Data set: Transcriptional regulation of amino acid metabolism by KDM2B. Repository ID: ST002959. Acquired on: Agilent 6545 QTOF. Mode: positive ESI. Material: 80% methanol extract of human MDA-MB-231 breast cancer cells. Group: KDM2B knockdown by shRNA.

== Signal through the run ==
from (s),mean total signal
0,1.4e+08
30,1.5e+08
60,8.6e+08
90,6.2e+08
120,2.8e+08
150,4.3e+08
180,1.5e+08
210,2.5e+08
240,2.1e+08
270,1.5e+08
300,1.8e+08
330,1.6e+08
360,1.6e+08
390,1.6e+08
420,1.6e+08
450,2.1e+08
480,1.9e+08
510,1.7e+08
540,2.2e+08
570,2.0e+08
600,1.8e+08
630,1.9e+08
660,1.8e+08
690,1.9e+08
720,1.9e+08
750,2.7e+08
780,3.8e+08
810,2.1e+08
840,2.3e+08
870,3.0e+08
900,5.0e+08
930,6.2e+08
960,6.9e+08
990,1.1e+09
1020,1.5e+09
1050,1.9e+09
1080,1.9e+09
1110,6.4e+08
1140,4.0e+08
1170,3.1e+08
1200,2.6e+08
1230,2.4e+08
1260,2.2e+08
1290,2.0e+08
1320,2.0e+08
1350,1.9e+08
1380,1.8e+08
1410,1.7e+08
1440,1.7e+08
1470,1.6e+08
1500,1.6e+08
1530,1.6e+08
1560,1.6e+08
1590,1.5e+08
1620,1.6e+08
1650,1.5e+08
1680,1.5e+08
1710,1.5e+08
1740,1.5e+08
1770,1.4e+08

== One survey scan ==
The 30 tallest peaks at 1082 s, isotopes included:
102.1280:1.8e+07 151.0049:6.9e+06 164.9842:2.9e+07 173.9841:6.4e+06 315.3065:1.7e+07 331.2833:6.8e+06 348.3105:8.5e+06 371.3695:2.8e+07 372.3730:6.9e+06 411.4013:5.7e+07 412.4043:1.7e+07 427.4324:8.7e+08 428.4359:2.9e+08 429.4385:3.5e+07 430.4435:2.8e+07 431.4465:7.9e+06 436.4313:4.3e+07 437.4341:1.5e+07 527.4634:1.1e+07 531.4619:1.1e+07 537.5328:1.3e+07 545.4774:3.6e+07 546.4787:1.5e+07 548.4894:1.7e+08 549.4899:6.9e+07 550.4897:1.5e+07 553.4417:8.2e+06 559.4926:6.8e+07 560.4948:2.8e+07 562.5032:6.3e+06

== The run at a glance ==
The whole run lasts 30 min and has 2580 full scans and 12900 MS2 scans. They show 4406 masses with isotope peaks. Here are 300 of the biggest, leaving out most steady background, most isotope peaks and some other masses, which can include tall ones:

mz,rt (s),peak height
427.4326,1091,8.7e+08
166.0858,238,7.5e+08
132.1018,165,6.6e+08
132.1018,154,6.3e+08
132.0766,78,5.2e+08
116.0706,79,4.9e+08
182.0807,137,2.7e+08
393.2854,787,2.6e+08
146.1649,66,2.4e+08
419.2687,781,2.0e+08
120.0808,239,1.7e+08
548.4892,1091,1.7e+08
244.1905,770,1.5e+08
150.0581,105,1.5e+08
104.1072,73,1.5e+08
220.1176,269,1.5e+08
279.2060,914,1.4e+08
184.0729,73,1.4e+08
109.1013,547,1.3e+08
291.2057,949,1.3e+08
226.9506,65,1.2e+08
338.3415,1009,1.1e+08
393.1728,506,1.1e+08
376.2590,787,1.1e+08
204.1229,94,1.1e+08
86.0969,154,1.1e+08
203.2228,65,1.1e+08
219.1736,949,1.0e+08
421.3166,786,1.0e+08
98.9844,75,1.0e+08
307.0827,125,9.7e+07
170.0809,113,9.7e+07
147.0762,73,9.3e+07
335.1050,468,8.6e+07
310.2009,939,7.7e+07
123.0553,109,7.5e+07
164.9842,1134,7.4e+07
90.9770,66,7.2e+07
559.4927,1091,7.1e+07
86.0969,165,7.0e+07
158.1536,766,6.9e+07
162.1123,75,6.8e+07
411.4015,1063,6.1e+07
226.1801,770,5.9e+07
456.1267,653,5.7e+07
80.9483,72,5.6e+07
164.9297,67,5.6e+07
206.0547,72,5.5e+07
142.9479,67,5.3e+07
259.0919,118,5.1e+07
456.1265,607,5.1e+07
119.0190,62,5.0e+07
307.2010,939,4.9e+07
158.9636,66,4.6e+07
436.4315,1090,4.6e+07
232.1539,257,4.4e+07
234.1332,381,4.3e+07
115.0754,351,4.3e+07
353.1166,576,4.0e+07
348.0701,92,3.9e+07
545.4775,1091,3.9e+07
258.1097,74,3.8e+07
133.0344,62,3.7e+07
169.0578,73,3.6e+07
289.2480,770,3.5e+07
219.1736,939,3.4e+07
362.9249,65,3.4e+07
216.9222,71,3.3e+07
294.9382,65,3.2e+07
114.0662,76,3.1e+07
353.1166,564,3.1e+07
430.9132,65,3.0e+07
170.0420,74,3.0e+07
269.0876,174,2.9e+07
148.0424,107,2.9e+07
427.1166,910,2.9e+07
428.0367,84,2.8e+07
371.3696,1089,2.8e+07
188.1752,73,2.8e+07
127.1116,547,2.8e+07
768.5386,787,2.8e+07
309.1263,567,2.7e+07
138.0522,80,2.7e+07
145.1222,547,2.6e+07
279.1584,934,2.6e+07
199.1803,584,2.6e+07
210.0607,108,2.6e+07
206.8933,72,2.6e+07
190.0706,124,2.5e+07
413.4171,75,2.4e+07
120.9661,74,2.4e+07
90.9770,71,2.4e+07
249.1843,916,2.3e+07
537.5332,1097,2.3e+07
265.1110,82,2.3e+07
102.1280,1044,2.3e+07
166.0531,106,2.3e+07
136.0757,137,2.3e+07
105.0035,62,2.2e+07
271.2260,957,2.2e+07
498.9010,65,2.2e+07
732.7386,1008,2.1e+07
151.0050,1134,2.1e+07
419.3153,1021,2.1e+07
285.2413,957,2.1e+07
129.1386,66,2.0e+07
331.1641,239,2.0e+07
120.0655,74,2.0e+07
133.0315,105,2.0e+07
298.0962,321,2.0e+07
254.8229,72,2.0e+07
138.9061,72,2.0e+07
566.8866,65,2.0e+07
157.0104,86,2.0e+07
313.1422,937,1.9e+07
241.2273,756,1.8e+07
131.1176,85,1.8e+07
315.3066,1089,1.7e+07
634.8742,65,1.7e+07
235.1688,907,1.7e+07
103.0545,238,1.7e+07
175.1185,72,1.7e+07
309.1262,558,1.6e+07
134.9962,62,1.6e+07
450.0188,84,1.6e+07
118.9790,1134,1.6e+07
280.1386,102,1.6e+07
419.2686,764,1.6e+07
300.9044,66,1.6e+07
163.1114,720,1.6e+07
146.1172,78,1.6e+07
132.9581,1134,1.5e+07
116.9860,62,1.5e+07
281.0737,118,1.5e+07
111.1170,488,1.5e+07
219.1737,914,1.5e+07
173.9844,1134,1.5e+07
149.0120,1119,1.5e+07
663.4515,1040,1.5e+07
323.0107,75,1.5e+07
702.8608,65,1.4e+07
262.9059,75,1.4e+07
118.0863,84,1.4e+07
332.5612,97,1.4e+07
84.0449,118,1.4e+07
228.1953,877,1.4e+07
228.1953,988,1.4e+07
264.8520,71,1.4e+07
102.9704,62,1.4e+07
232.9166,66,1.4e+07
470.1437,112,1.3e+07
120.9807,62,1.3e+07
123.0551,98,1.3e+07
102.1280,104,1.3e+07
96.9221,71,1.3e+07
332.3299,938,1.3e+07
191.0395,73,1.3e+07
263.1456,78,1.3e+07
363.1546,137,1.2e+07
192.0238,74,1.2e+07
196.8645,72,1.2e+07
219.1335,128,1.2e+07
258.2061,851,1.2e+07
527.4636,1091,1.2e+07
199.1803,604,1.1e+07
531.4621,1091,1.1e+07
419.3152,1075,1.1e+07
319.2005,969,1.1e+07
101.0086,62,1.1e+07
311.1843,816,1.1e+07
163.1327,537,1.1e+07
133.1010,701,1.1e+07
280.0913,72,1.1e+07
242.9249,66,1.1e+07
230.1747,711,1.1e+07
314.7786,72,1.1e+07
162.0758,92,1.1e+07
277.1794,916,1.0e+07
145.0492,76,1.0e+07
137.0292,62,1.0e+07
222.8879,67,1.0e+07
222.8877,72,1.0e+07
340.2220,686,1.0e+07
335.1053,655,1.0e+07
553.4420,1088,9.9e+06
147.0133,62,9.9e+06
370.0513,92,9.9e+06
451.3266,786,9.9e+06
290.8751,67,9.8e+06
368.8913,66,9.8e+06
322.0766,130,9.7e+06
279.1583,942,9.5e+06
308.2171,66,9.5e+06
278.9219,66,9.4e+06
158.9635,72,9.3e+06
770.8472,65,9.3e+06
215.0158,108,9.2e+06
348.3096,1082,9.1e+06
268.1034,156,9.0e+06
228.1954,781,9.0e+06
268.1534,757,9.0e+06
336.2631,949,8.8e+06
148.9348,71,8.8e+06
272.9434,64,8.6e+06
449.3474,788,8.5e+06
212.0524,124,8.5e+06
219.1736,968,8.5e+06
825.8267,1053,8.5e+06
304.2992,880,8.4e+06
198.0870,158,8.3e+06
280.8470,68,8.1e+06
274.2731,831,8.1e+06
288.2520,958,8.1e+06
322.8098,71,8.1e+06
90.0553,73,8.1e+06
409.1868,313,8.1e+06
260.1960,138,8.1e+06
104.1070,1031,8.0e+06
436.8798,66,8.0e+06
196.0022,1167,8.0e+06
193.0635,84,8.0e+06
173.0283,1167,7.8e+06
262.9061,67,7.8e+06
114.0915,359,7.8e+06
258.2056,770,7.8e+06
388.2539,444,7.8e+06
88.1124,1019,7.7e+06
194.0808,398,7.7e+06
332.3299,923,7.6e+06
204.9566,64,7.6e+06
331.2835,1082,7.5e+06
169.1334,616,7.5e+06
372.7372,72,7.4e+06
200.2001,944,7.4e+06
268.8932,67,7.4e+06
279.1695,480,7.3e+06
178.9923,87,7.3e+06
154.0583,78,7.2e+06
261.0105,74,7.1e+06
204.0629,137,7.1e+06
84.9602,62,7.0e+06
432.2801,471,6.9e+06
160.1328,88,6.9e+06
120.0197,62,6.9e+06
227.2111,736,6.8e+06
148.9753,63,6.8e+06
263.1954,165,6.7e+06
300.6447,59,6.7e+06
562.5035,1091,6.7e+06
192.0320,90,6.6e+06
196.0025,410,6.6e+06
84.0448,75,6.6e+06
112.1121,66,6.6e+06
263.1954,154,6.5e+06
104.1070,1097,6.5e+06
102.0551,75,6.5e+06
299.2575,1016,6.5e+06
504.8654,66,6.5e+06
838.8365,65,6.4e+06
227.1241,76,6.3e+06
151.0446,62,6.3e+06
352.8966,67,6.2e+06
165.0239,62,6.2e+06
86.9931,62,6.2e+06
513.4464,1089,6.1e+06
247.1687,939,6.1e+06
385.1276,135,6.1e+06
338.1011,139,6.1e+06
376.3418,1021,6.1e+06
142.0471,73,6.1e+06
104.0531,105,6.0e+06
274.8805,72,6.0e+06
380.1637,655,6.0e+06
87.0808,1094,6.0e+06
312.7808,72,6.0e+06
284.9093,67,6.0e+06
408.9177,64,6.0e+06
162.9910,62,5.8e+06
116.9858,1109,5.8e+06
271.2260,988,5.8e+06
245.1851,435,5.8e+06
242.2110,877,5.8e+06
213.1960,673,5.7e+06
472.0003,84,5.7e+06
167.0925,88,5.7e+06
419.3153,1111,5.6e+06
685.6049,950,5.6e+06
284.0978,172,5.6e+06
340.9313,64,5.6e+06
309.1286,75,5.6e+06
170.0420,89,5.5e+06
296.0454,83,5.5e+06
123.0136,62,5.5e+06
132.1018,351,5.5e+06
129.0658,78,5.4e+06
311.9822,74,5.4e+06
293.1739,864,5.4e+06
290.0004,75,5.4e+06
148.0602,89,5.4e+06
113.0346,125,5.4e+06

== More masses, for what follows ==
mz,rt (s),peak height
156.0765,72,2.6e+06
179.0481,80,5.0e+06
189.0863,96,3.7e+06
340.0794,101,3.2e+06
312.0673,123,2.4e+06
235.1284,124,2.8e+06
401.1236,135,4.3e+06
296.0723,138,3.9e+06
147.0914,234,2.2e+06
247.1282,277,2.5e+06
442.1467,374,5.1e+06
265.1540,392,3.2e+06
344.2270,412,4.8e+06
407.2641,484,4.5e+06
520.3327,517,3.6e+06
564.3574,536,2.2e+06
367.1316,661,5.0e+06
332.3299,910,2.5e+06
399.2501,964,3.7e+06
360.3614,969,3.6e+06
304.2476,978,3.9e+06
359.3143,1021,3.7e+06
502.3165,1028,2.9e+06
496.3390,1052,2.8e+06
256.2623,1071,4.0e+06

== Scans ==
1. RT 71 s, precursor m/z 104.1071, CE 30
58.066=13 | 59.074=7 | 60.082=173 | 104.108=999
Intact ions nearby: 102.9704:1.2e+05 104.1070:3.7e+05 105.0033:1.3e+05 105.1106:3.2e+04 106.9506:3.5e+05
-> [M]+ of C5H14NO, probably Choline, C[N+](C)(C)CCO. Likely class: Organonitrogen compounds. This scan alone may not settle the call.
Possible structures for C5H14NO [M]+ (probability):
  0.87 Choline, C[N+](C)(C)CCO
  0.13 something else

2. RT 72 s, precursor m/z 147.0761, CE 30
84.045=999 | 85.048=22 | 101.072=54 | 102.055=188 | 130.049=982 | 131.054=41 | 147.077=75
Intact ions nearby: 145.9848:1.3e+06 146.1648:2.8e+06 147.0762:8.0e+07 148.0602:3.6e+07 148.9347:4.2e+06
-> Fragment formulas: 130.049 C5H8NO3+, 102.055 C4H8NO2+, 84.045 C4H6NO+. Glutamine, NC(=O)CCC(N)C(=O)O; C5H10N2O3, [M+H]+. No standard was run. Likely class: Carboxylic acids and derivatives.
Possible structures for C5H10N2O3 [M+H]+ (probability):
  0.91 Glutamine, NC(=O)CCC(N)C(=O)O
  0.09 something else

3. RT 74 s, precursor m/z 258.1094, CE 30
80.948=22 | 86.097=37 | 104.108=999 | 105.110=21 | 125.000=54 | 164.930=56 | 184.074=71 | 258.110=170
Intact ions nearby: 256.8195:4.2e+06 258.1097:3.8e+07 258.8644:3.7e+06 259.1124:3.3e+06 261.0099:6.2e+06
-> Neutral losses: C3H6O2 (methyl acetate or propionic acid) to 184.074. Diagnostic: 184.074 phosphocholine head group, 104.108 choline. Level 2: Glycero-3-phosphocholine | C8H20NO6P | [M+H]+ | O(CC(O)CO)P(=O)([O-])OCC[N+](C)(C)C. (Glycerophospholipids)

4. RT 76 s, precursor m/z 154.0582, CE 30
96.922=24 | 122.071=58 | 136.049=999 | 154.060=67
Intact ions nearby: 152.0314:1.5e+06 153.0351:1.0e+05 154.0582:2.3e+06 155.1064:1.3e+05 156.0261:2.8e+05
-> Mass differences fit H2O to 136.049. [M+Na]+ of C4H9N3O2, probably Creatine, CN(CC(=O)O)C(=N)N. Likely class: Carboxylic acids and derivatives.
Possible structures for C4H9N3O2 [M+Na]+ (probability):
  0.78 Creatine, CN(CC(=O)O)C(=N)N
  0.05 2-carbamimidamidopropanoic acid, CC(NC(=N)N)C(=O)O
  0.17 something else

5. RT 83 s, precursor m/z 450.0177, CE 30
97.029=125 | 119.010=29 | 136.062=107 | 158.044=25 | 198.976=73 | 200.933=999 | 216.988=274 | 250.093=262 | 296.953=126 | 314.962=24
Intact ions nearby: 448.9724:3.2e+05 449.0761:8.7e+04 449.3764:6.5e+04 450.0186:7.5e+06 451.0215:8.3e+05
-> [M+Na]+, C10H15N5O10P2, Nc1ncnc2c1ncn2C1OC(COP(=O)(O)OP(=O)(O)O)C(O)C1O, Adenosine 5'-diphosphate [level 2]. (Nucleosides, nucleotides, and analogues / Purine nucleotides)

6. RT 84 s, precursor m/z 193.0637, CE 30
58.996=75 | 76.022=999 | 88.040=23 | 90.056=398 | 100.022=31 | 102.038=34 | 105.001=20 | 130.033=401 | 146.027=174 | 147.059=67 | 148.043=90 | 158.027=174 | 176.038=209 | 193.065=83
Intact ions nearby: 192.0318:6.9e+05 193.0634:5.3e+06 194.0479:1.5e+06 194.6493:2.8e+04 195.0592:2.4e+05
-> Mass differences fit NH3 to 176.038, H2O + NH3 to 158.027. Fragment formulas: 176.038 C6H10NO3S+, 130.033 C5H8NOS+, 90.056 C3H8NO2+, 76.022 C2H6NS+. [M+H]+ of C6H12N2O3S; a weak lead is Cysteinyl-Alanine, CC(NC(=O)C(N)CS)C(=O)O or something close to it. Likely class: Carboxylic acids and derivatives.

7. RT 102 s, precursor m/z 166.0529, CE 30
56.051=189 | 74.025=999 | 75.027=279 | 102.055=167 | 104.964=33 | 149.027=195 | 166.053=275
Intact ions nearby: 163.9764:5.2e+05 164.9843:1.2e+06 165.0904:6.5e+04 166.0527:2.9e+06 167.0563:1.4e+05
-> Losses: H3N (ammonia) to 149.027. [M+H]+, C5H11NO3S, CS(=O)CCC(N)C(=O)O, Methionine sulfoxide [level 2]. Compound class: Carboxylic acids and derivatives.

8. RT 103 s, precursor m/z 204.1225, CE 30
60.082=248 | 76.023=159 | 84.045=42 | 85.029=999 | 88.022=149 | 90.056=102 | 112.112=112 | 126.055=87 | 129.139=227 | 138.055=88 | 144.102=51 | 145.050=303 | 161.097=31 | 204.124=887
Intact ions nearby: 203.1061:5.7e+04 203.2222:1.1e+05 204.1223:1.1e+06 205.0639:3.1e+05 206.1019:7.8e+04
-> Mass differences fit C3H9N to 145.050. Peaks explained: 145.050 C6H9O4+, 85.029 C4H5O2+, 60.082 C3H10N+. [M]+ of C9H18NO4; a weak lead is Acetylcarnitine, CC(=O)OC(CC(=O)O)C[N+](C)(C)C or something close to it.

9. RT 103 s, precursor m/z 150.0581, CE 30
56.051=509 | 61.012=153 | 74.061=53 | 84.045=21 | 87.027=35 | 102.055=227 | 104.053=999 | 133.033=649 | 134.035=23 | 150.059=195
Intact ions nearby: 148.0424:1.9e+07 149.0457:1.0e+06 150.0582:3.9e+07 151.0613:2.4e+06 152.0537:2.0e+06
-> Fragment formulas: 133.033 C5H9O2S+, 104.053 C4H10NS+, 56.051 C3H6N+. Level 2: Methionine | C5H11NO2S | [M+H]+ | C(N)(CCSC)C(=O)O. Compound class: Organic acids and derivatives > Carboxylic acids and derivatives.

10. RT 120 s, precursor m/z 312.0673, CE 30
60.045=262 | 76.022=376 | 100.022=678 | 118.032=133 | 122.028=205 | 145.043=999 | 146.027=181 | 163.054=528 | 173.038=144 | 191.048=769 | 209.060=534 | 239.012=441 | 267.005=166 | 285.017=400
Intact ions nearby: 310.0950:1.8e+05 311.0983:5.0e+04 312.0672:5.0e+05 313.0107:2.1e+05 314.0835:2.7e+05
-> Fragments: 209.060 C6H13N2O4S+, 191.048 C6H11N2O3S+, 163.054 C5H11N2O2S+, 145.043 C5H9N2OS+, 100.022 C4H6NS+, 76.022 C2H6NS+. [M+H]+ of C9H17N3O5S2; probably Cys-Ser-Cys, NC(CS)C(=O)NC(CO)C(=O)NC(CS)C(=O)O or a near isomer.

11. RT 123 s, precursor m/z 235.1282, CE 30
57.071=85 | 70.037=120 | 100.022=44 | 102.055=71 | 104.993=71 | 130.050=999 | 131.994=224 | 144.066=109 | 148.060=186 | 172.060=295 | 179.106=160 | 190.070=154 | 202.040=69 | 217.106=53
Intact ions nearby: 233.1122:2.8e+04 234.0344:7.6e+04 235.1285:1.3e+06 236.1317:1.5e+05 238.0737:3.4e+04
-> Mass differences fit C2H7N to 190.070, C3H9NO2 to 144.066. Fragment formulas: 148.060 C5H10NO4+, 144.066 C6H10NO3+, 130.050 C5H8NO3+, 57.071 C4H9+. [M+NH4]+ of C9H15NO5, probably 2-(butanoylamino)pentanedioic acid, CCCC(=O)NC(CCC(=O)O)C(=O)O. Likely class: Carboxylic acids and derivatives.
Possible structures for C9H15NO5 [M+NH4]+ (probability):
  0.78 2-(butanoylamino)pentanedioic acid, CCCC(=O)NC(CCC(=O)O)C(=O)O
  0.22 something else

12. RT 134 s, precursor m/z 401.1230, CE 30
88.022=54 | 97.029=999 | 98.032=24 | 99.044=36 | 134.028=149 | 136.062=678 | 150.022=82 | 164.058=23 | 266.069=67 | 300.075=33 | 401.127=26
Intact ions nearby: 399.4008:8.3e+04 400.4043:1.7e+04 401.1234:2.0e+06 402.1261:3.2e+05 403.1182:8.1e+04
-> Fragments: 136.062 C5H6N5+, 134.028 C4H8NO2S+, 97.029 C5H5O2+. [M+H]+ of C14H20N6O6S; best candidate, uncertain: Nc1ncnc2c1ncn2C1OC(CS(=O)CCC(N)C(=O)O)C(O)C1O. Likely class: 5'-deoxyribonucleosides.
Possible structures for C14H20N6O6S [M+H]+ (probability):
  0.64 Nc1ncnc2c1ncn2C1OC(CS(=O)CCC(N)C(=O)O)C(O)C1O
  0.36 something else

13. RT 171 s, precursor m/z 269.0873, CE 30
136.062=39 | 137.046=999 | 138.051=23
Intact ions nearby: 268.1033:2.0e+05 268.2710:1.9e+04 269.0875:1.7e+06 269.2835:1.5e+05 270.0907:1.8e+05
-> Inosine, O=c1nc[nH]c2c1ncn2C1OC(CO)C(O)C1O; C10H12N4O5, [M+H]+. No standard was run. Likely class: Purine nucleosides.
Possible structures for C10H12N4O5 [M+H]+ (probability):
  0.91 Inosine, O=c1nc[nH]c2c1ncn2C1OC(CO)C(O)C1O
  0.09 something else

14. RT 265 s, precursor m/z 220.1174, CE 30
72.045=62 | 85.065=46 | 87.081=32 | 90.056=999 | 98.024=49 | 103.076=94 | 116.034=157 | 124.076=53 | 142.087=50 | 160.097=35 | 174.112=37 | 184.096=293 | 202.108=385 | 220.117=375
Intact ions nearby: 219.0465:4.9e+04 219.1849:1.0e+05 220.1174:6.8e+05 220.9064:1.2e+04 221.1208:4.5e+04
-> Neutral losses: H2O (water) to 202.108. [M+H]+ of pantothenic acid (C9H17NO5); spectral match. N(CCC(=O)O)C(=O)C(O)C(C)(C)CO. Compound class: Organic oxygen compounds > Organooxygen compounds.

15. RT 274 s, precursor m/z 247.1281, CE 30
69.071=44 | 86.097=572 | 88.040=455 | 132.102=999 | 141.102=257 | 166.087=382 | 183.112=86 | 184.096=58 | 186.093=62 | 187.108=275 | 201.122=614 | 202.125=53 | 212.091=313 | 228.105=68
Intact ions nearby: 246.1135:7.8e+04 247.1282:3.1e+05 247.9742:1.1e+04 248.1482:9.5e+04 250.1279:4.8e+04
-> Mass differences fit H2O + NH3 to 212.091, C2H4O2 to 187.108. Assigned product ions: 132.102 C6H14NO2+, 86.097 C5H12N+. [M+H]+ of C10H18N2O5; a weak lead is aspartylleucine, CC(C)CC(NC(=O)C(N)CC(=O)O)C(=O)O or something close to it. Likely class: Carboxylic acids and derivatives.

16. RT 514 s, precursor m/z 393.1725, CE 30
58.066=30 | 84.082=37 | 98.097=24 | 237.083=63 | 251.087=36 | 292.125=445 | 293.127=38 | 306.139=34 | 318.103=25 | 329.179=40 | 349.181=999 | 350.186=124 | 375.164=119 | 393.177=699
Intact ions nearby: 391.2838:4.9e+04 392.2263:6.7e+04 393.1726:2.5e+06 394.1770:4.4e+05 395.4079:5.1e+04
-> Fragments: 375.164 C19H21F2N4O2+, 292.125 C18H15FN3+. [M+H]+, C19H22F2N4O3, CC1CN(c2c(F)c(N)c3c(=O)c(C(=O)O)cn(C4CC4)c3c2F)CC(C)N1, Sparfloxacin [level 2]. Class: Organoheterocyclic compounds / Quinolines and derivatives.

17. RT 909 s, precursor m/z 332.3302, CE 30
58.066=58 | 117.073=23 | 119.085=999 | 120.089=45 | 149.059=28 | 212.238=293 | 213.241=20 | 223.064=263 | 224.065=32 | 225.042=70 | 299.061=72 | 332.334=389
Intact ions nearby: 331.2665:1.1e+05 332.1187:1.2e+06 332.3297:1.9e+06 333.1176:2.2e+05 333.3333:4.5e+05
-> [M]+ of C23H42N; a weak lead is Benzyl-dimethyl-tetradecylammonium, CCCCCCCCCCCCCC[N+](C)(C)Cc1ccccc1 or something close to it. This spectrum alone may not be enough to confirm it.

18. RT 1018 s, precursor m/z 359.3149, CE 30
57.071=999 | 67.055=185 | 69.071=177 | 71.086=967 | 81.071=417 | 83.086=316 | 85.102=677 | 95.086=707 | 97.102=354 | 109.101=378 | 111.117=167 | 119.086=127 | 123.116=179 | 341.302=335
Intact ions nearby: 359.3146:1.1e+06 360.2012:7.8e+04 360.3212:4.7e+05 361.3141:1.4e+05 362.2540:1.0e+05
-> Fragment formulas: 95.086 C7H11+, 71.086 C5H11+, 57.071 C4H9+. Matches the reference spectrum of MG 18:0: C21H42O4, ion [M+H]+. The spectrum gives chain length, not branching or attachment site. Class: monoacylglycerol.

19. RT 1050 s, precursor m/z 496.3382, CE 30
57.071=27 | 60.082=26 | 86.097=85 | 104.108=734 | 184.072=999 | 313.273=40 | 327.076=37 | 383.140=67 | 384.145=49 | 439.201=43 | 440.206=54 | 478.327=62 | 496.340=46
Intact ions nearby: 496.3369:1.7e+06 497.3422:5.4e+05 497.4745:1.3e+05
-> Assigned product ions: 104.108 C5H14NO+, 86.097 C5H12N+. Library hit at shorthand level: LPC 16:0 | C24H50NO7P | [M+H]+. The spectrum gives chain length, not branching or attachment site. Belongs to lysophosphatidylcholine.

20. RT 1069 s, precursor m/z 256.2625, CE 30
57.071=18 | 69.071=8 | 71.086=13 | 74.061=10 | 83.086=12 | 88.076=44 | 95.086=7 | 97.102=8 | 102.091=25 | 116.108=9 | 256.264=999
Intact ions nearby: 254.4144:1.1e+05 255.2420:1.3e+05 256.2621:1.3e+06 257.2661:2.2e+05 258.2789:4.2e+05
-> Fragments: 102.091 C5H12NO+, 88.076 C4H10NO+. [M+H]+ of C16H33NO; probably Palmitamide, CCCCCCCCCCCCCCCC(N)=O or a near isomer. Likely class: Fatty Acyls.

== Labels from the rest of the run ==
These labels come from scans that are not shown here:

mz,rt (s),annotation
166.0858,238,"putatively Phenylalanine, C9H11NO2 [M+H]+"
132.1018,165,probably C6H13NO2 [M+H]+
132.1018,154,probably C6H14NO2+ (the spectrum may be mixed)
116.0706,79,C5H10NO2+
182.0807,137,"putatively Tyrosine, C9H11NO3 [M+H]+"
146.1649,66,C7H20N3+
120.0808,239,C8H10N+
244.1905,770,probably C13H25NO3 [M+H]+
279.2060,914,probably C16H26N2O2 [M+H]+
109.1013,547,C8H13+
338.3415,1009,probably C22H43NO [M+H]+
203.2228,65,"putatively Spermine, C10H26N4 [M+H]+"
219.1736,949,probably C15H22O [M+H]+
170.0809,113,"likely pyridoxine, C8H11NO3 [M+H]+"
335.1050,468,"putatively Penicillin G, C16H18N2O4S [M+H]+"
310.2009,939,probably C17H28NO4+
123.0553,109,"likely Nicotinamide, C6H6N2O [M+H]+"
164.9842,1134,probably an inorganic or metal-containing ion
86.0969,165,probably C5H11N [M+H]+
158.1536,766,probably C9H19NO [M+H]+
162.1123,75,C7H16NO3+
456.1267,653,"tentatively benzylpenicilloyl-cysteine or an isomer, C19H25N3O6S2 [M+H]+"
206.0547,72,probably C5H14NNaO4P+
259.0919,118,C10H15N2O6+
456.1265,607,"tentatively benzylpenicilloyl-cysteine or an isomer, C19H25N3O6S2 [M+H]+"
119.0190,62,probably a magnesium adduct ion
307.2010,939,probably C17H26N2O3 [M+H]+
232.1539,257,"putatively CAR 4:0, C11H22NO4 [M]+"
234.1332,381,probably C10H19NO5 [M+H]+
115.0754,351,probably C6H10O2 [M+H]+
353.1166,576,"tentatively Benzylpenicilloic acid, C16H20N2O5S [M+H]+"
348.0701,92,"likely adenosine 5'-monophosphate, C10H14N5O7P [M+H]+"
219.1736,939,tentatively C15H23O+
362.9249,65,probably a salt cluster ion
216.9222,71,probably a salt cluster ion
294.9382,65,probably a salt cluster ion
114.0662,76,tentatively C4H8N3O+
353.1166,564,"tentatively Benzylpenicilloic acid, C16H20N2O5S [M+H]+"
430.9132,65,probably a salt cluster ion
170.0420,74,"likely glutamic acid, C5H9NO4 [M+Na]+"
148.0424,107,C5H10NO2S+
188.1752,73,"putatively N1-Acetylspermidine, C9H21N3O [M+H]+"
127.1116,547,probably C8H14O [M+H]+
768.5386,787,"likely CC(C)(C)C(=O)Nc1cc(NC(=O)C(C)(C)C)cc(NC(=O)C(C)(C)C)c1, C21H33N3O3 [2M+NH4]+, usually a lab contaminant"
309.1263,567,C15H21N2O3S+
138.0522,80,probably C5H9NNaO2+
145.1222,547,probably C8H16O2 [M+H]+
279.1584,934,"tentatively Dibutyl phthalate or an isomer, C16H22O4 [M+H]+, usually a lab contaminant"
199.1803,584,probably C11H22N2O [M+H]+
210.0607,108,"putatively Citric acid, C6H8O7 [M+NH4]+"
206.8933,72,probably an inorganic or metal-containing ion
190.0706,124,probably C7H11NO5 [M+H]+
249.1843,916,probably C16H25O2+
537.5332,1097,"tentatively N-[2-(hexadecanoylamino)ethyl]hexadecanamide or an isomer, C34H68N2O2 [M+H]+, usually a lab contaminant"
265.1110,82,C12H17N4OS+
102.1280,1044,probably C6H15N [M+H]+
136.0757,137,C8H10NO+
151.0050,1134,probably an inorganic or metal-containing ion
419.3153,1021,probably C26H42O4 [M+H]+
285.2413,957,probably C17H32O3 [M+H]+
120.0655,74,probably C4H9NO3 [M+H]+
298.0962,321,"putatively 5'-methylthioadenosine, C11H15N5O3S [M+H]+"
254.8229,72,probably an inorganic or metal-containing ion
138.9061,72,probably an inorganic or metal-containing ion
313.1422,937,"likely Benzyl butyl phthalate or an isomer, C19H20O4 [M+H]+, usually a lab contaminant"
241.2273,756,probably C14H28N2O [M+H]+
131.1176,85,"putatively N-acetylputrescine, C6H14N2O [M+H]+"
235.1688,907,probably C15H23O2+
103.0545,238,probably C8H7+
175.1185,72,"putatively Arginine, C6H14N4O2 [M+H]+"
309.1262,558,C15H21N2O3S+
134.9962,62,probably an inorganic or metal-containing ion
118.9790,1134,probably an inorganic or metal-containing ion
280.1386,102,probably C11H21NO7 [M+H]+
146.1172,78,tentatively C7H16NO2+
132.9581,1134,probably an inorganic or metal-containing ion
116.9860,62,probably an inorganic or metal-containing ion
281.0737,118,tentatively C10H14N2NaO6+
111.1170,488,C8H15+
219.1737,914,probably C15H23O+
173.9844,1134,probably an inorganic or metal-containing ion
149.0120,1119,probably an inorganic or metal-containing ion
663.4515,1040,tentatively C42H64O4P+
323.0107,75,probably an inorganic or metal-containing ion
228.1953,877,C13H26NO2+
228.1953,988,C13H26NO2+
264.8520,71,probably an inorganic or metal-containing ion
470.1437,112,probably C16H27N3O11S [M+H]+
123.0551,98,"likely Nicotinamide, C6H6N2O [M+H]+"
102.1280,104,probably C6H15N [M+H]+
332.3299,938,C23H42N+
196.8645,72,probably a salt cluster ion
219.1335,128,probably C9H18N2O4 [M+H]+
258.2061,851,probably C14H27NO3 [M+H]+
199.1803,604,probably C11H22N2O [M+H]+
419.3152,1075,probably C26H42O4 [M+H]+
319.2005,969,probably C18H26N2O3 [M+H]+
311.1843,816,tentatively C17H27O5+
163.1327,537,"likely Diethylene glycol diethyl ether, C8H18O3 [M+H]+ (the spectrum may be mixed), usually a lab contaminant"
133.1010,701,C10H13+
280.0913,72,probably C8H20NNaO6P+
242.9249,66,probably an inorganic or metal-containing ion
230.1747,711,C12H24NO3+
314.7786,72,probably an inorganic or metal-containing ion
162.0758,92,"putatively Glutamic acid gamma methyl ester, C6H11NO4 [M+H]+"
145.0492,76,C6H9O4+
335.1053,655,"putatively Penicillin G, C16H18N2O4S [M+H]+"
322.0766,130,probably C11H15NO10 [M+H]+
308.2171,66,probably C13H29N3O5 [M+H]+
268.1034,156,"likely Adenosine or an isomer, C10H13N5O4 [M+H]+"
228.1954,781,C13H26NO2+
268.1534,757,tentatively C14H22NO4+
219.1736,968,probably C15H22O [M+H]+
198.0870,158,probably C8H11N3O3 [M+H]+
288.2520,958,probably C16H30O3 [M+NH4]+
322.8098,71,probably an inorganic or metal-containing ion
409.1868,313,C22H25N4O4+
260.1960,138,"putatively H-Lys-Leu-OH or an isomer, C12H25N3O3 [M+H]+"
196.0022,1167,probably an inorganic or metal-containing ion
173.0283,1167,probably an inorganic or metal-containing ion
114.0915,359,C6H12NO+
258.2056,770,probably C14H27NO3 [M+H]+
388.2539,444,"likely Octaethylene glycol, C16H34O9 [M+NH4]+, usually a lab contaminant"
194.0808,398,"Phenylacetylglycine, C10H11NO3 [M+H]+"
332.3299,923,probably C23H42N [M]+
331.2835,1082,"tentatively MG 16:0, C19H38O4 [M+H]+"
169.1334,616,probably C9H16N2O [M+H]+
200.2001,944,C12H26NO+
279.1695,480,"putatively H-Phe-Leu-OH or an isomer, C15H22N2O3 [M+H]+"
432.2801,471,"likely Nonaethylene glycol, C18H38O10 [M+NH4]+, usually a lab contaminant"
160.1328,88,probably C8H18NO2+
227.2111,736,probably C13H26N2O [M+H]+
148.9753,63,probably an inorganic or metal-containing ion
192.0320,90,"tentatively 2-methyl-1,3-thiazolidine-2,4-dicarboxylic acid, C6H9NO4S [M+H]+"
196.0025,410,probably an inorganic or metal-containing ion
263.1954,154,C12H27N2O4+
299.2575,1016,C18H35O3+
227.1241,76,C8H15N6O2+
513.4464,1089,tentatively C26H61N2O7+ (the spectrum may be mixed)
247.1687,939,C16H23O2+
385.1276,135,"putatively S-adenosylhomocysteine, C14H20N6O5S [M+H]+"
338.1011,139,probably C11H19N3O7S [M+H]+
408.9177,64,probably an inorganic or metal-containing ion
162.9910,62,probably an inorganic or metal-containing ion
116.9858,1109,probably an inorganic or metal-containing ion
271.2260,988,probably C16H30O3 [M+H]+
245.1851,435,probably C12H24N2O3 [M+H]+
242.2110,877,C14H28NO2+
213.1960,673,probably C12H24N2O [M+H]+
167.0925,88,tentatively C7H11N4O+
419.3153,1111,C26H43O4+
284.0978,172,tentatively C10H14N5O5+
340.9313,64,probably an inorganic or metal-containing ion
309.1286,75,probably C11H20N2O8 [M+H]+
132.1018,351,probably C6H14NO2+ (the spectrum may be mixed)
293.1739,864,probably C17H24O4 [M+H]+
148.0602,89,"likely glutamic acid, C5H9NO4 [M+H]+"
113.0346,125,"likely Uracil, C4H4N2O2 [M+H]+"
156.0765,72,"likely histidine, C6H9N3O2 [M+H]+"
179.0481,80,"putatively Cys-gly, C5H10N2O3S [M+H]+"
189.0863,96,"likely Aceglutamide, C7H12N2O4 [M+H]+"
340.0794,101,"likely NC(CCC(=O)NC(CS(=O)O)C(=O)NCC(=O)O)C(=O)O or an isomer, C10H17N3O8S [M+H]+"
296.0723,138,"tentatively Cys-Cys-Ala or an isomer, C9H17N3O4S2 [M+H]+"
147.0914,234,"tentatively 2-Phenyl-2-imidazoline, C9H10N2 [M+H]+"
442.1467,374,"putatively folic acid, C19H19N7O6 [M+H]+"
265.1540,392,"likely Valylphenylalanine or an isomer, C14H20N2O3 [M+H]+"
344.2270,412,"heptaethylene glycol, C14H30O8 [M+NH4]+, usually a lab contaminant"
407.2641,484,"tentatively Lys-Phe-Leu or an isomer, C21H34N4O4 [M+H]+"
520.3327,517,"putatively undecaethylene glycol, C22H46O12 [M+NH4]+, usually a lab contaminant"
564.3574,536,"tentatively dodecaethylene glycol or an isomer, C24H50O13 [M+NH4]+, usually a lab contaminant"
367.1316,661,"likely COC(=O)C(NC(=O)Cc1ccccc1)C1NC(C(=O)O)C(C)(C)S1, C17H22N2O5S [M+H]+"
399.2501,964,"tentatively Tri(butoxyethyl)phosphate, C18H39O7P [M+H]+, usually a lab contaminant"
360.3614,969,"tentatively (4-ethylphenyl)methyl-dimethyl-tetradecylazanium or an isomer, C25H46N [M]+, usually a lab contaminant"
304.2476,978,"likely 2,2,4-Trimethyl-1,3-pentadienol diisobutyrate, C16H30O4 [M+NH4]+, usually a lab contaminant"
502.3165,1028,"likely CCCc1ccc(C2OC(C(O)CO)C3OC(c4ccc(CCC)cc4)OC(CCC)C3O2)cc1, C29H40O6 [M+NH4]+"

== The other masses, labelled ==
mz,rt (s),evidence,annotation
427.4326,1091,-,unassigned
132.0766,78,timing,probably [M+H]+ of the molecule that gives 154.0583 (likely Creatine)
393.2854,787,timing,"probably [M+NH4]+ of the molecule that gives 768.5386 (C21H33N3O3), usually a lab contaminant"
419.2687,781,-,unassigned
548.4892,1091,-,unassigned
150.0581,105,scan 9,"putatively Methionine, C5H11NO2S [M+H]+"
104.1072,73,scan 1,"likely Choline, C5H14NO [M]+"
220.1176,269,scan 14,"putatively pantothenic acid, C9H17NO5 [M+H]+"
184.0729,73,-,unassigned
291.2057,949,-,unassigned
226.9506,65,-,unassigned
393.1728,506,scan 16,"putatively Sparfloxacin, C19H22F2N4O3 [M+H]+"
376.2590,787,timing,"probably [M+H]+ of the molecule that gives 768.5386 (C21H33N3O3), usually a lab contaminant"
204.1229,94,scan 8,"tentatively Acetylcarnitine or an isomer, C9H18NO4 [M]+"
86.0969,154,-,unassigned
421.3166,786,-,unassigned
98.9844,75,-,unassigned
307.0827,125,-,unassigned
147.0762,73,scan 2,"Glutamine, C5H10N2O3 [M+H]+"
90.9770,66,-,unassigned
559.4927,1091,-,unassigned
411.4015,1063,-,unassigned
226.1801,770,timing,probably [M+H-H2O]+ of the molecule that gives 244.1905 (C13H25NO3)
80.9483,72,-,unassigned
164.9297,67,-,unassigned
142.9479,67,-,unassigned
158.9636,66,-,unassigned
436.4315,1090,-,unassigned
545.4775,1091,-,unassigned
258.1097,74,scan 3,"putatively Glycero-3-phosphocholine, C8H20NO6P [M+H]+"
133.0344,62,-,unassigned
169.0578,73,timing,probably [M+Na]+ of the molecule that gives 147.0762 (Glutamine)
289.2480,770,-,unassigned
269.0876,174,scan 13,"Inosine, C10H12N4O5 [M+H]+"
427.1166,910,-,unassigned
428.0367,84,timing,probably [M+H]+ of the molecule that gives 450.0188 (putatively Adenosine 5'-diphosphate)
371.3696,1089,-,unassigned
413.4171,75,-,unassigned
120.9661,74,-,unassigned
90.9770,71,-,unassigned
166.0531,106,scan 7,"putatively Methionine sulfoxide, C5H11NO3S [M+H]+"
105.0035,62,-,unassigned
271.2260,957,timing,probably [M+H]+ of the molecule that gives 288.2520 (C16H30O3)
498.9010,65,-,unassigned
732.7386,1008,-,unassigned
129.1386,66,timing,probably [M+H]+ of the molecule that gives 146.1649 (C7H16N2)
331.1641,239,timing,probably [2M+H]+ of the molecule that gives 166.0858 (putatively Phenylalanine)
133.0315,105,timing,probably [M+H-NH3]+ of the molecule that gives 150.0581 (putatively Methionine)
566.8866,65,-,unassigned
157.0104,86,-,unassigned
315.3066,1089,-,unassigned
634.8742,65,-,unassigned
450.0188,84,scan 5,"putatively Adenosine 5'-diphosphate, C10H15N5O10P2 [M+Na]+"
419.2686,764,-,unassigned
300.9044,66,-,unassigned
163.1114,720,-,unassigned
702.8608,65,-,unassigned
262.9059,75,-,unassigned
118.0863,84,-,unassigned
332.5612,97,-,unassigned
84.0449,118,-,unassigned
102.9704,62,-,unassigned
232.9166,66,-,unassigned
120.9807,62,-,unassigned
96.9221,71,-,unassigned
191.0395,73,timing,probably [M+2Na-H]+ of the molecule that gives 147.0762 (Glutamine)
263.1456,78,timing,probably [2M+H]+ of the molecule that gives 154.0583 (likely Creatine)
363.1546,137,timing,probably [2M+H]+ of the molecule that gives 182.0807 (putatively Tyrosine)
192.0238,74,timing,probably [M+2Na-H]+ of the molecule that gives 170.0420 (likely glutamic acid)
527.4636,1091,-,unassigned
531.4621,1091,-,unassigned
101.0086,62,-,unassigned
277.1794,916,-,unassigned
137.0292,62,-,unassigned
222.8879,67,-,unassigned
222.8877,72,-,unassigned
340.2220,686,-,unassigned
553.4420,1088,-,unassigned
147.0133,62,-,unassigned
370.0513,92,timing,probably [M+Na]+ of the molecule that gives 348.0701 (likely adenosine 5'-monophosphate)
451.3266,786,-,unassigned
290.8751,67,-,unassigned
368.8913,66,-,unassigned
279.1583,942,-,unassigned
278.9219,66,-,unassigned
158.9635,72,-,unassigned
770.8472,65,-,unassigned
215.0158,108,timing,probably [M+Na]+ of the molecule that gives 210.0607 (putatively Citric acid)
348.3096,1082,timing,probably [M+NH4]+ of the molecule that gives 331.2835 (tentatively MG 16:0)
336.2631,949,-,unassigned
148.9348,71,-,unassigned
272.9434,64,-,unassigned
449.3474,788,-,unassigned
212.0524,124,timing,probably [M+Na]+ of the molecule that gives 190.0706 (C7H11NO5)
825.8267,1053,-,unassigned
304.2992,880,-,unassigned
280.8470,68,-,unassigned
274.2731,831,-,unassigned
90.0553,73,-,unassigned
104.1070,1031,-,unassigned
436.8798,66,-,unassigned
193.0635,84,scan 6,"tentatively Cysteinyl-Alanine or an isomer, C6H12N2O3S [M+H]+"
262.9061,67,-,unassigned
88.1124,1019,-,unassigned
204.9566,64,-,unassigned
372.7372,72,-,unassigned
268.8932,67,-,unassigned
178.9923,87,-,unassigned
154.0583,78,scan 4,"likely Creatine, C4H9N3O2 [M+Na]+"
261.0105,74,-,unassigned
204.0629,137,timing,probably [M+Na]+ of the molecule that gives 182.0807 (putatively Tyrosine)
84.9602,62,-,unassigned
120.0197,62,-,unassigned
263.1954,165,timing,probably [2M+H]+ of the molecule that gives 132.1018 (C6H13NO2)
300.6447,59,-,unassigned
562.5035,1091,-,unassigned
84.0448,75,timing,probably [M+H-2H2O]+ of the molecule that gives 120.0655 (C4H9NO3)
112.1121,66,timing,probably [M+H-NH3]+ of the molecule that gives 146.1649 (C7H16N2)
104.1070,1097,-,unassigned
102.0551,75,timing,probably [M+H-H2O]+ of the molecule that gives 120.0655 (C4H9NO3)
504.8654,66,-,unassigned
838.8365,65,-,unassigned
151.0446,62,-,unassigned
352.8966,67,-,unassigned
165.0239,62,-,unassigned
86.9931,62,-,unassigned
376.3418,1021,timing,probably [M+NH4]+ of the molecule that gives 359.3143 (putatively MG 18:0)
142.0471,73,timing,probably [M+Na]+ of the molecule that gives 120.0655 (C4H9NO3)
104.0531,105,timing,probably an in-source fragment of the molecule that gives 150.0581 (putatively Methionine)
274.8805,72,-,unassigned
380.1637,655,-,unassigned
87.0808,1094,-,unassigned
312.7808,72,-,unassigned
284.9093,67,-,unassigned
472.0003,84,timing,probably [M+2Na-H]+ of the molecule that gives 450.0188 (putatively Adenosine 5'-diphosphate)
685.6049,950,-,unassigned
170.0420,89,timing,probably [M+Na]+ of the molecule that gives 148.0602 (likely glutamic acid)
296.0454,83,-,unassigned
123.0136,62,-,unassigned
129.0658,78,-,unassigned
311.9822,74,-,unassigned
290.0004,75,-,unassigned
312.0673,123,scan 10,"likely Cys-Ser-Cys or an isomer, C9H17N3O5S2 [M+H]+"
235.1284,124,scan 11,"likely 2-(butanoylamino)pentanedioic acid, C9H15NO5 [M+NH4]+"
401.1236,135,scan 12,"tentatively Nc1ncnc2c1ncn2C1OC(CS(=O)CCC(N)C(=O)O)C(O)C1O, C14H20N6O6S [M+H]+"
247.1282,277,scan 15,"tentatively aspartylleucine or an isomer, C10H18N2O5 [M+H]+"
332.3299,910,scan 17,"tentatively Benzyl-dimethyl-tetradecylammonium or an isomer, C23H42N [M]+, usually a lab contaminant"
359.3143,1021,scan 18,"putatively MG 18:0, C21H42O4 [M+H]+"
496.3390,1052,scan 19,"putatively LPC 16:0, C24H50NO7P [M+H]+"
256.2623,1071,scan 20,"likely Palmitamide or an isomer, C16H33NO [M+H]+, usually a lab contaminant"

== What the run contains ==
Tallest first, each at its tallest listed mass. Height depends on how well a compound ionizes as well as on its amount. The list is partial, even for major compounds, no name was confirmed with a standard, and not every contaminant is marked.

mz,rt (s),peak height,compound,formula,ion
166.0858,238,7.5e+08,putatively Phenylalanine,C9H11NO2,[M+H]+
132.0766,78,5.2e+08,likely Creatine,C4H9N3O2,probably [M+H]+
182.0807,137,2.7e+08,putatively Tyrosine,C9H11NO3,[M+H]+
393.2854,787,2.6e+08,"likely CC(C)(C)C(=O)Nc1cc(NC(=O)C(C)(C)C)cc(NC(=O)C(C)(C)C)c1, usually a lab contaminant",C21H33N3O3,probably [M+NH4]+
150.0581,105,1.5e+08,putatively Methionine,C5H11NO2S,[M+H]+
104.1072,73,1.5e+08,likely Choline,C5H14NO,[M]+
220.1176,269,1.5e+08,putatively pantothenic acid,C9H17NO5,[M+H]+
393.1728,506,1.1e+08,putatively Sparfloxacin,C19H22F2N4O3,[M+H]+
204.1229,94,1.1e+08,tentatively Acetylcarnitine or an isomer,C9H18NO4,[M]+
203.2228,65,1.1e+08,putatively Spermine,C10H26N4,[M+H]+
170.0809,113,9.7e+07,likely pyridoxine,C8H11NO3,[M+H]+
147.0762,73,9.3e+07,Glutamine,C5H10N2O3,[M+H]+
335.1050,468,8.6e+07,putatively Penicillin G,C16H18N2O4S,[M+H]+
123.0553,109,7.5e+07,likely Nicotinamide,C6H6N2O,[M+H]+
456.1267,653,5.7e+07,tentatively benzylpenicilloyl-cysteine or an isomer,C19H25N3O6S2,[M+H]+
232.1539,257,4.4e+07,putatively CAR 4:0,C11H22NO4,[M]+
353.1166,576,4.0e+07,tentatively Benzylpenicilloic acid,C16H20N2O5S,[M+H]+
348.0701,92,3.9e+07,likely adenosine 5'-monophosphate,C10H14N5O7P,[M+H]+
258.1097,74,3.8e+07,putatively Glycero-3-phosphocholine,C8H20NO6P,[M+H]+
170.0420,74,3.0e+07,likely glutamic acid,C5H9NO4,[M+Na]+
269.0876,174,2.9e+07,Inosine,C10H12N4O5,[M+H]+
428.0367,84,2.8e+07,putatively Adenosine 5'-diphosphate,C10H15N5O10P2,probably [M+H]+
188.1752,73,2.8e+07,putatively N1-Acetylspermidine,C9H21N3O,[M+H]+
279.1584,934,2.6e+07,"tentatively Dibutyl phthalate or an isomer, usually a lab contaminant",C16H22O4,[M+H]+
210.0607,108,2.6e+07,putatively Citric acid,C6H8O7,[M+NH4]+
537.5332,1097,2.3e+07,"tentatively N-[2-(hexadecanoylamino)ethyl]hexadecanamide or an isomer, usually a lab contaminant",C34H68N2O2,[M+H]+
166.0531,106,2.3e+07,putatively Methionine sulfoxide,C5H11NO3S,[M+H]+
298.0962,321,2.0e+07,putatively 5'-methylthioadenosine,C11H15N5O3S,[M+H]+
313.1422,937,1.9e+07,"likely Benzyl butyl phthalate or an isomer, usually a lab contaminant",C19H20O4,[M+H]+
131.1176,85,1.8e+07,putatively N-acetylputrescine,C6H14N2O,[M+H]+
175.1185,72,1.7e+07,putatively Arginine,C6H14N4O2,[M+H]+
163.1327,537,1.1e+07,"likely Diethylene glycol diethyl ether (the spectrum may be mixed), usually a lab contaminant",C8H18O3,[M+H]+
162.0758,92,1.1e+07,putatively Glutamic acid gamma methyl ester,C6H11NO4,[M+H]+
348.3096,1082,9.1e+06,tentatively MG 16:0,C19H38O4,probably [M+NH4]+
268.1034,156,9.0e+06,likely Adenosine or an isomer,C10H13N5O4,[M+H]+
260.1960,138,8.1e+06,putatively H-Lys-Leu-OH or an isomer,C12H25N3O3,[M+H]+
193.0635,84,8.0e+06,tentatively Cysteinyl-Alanine or an isomer,C6H12N2O3S,[M+H]+
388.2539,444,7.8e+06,"likely Octaethylene glycol, usually a lab contaminant",C16H34O9,[M+NH4]+
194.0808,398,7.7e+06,Phenylacetylglycine,C10H11NO3,[M+H]+
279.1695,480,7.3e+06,putatively H-Phe-Leu-OH or an isomer,C15H22N2O3,[M+H]+
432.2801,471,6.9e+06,"likely Nonaethylene glycol, usually a lab contaminant",C18H38O10,[M+NH4]+
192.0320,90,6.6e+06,"tentatively 2-methyl-1,3-thiazolidine-2,4-dicarboxylic acid",C6H9NO4S,[M+H]+
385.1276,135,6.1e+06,putatively S-adenosylhomocysteine,C14H20N6O5S,[M+H]+
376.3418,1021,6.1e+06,putatively MG 18:0,C21H42O4,probably [M+NH4]+
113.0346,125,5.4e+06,likely Uracil,C4H4N2O2,[M+H]+
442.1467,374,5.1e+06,putatively folic acid,C19H19N7O6,[M+H]+
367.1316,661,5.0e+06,likely COC(=O)C(NC(=O)Cc1ccccc1)C1NC(C(=O)O)C(C)(C)S1,C17H22N2O5S,[M+H]+
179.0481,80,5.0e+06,putatively Cys-gly,C5H10N2O3S,[M+H]+
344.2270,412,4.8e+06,"heptaethylene glycol, usually a lab contaminant",C14H30O8,[M+NH4]+
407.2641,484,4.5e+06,tentatively Lys-Phe-Leu or an isomer,C21H34N4O4,[M+H]+
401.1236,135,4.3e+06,tentatively Nc1ncnc2c1ncn2C1OC(CS(=O)CCC(N)C(=O)O)C(O)C1O,C14H20N6O6S,[M+H]+
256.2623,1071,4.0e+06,"likely Palmitamide or an isomer, usually a lab contaminant",C16H33NO,[M+H]+
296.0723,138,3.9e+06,tentatively Cys-Cys-Ala or an isomer,C9H17N3O4S2,[M+H]+
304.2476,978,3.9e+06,"likely 2,2,4-Trimethyl-1,3-pentadienol diisobutyrate, usually a lab contaminant",C16H30O4,[M+NH4]+
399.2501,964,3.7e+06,"tentatively Tri(butoxyethyl)phosphate, usually a lab contaminant",C18H39O7P,[M+H]+
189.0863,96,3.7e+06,likely Aceglutamide,C7H12N2O4,[M+H]+
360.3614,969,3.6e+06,"tentatively (4-ethylphenyl)methyl-dimethyl-tetradecylazanium or an isomer, usually a lab contaminant",C25H46N,[M]+
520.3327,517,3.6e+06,"putatively undecaethylene glycol, usually a lab contaminant",C22H46O12,[M+NH4]+
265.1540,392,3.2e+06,likely Valylphenylalanine or an isomer,C14H20N2O3,[M+H]+
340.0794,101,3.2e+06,likely NC(CCC(=O)NC(CS(=O)O)C(=O)NCC(=O)O)C(=O)O or an isomer,C10H17N3O8S,[M+H]+
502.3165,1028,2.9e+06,likely CCCc1ccc(C2OC(C(O)CO)C3OC(c4ccc(CCC)cc4)OC(CCC)C3O2)cc1,C29H40O6,[M+NH4]+
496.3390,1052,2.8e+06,putatively LPC 16:0,C24H50NO7P,[M+H]+
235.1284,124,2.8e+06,likely 2-(butanoylamino)pentanedioic acid,C9H15NO5,[M+NH4]+
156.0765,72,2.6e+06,likely histidine,C6H9N3O2,[M+H]+
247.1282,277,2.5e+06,tentatively aspartylleucine or an isomer,C10H18N2O5,[M+H]+
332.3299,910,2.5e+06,"tentatively Benzyl-dimethyl-tetradecylammonium or an isomer, usually a lab contaminant",C23H42N,[M]+
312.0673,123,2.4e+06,likely Cys-Ser-Cys or an isomer,C9H17N3O5S2,[M+H]+
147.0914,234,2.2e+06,tentatively 2-Phenyl-2-imidazoline,C9H10N2,[M+H]+
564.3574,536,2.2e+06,"tentatively dodecaethylene glycol or an isomer, usually a lab contaminant",C24H50O13,[M+NH4]+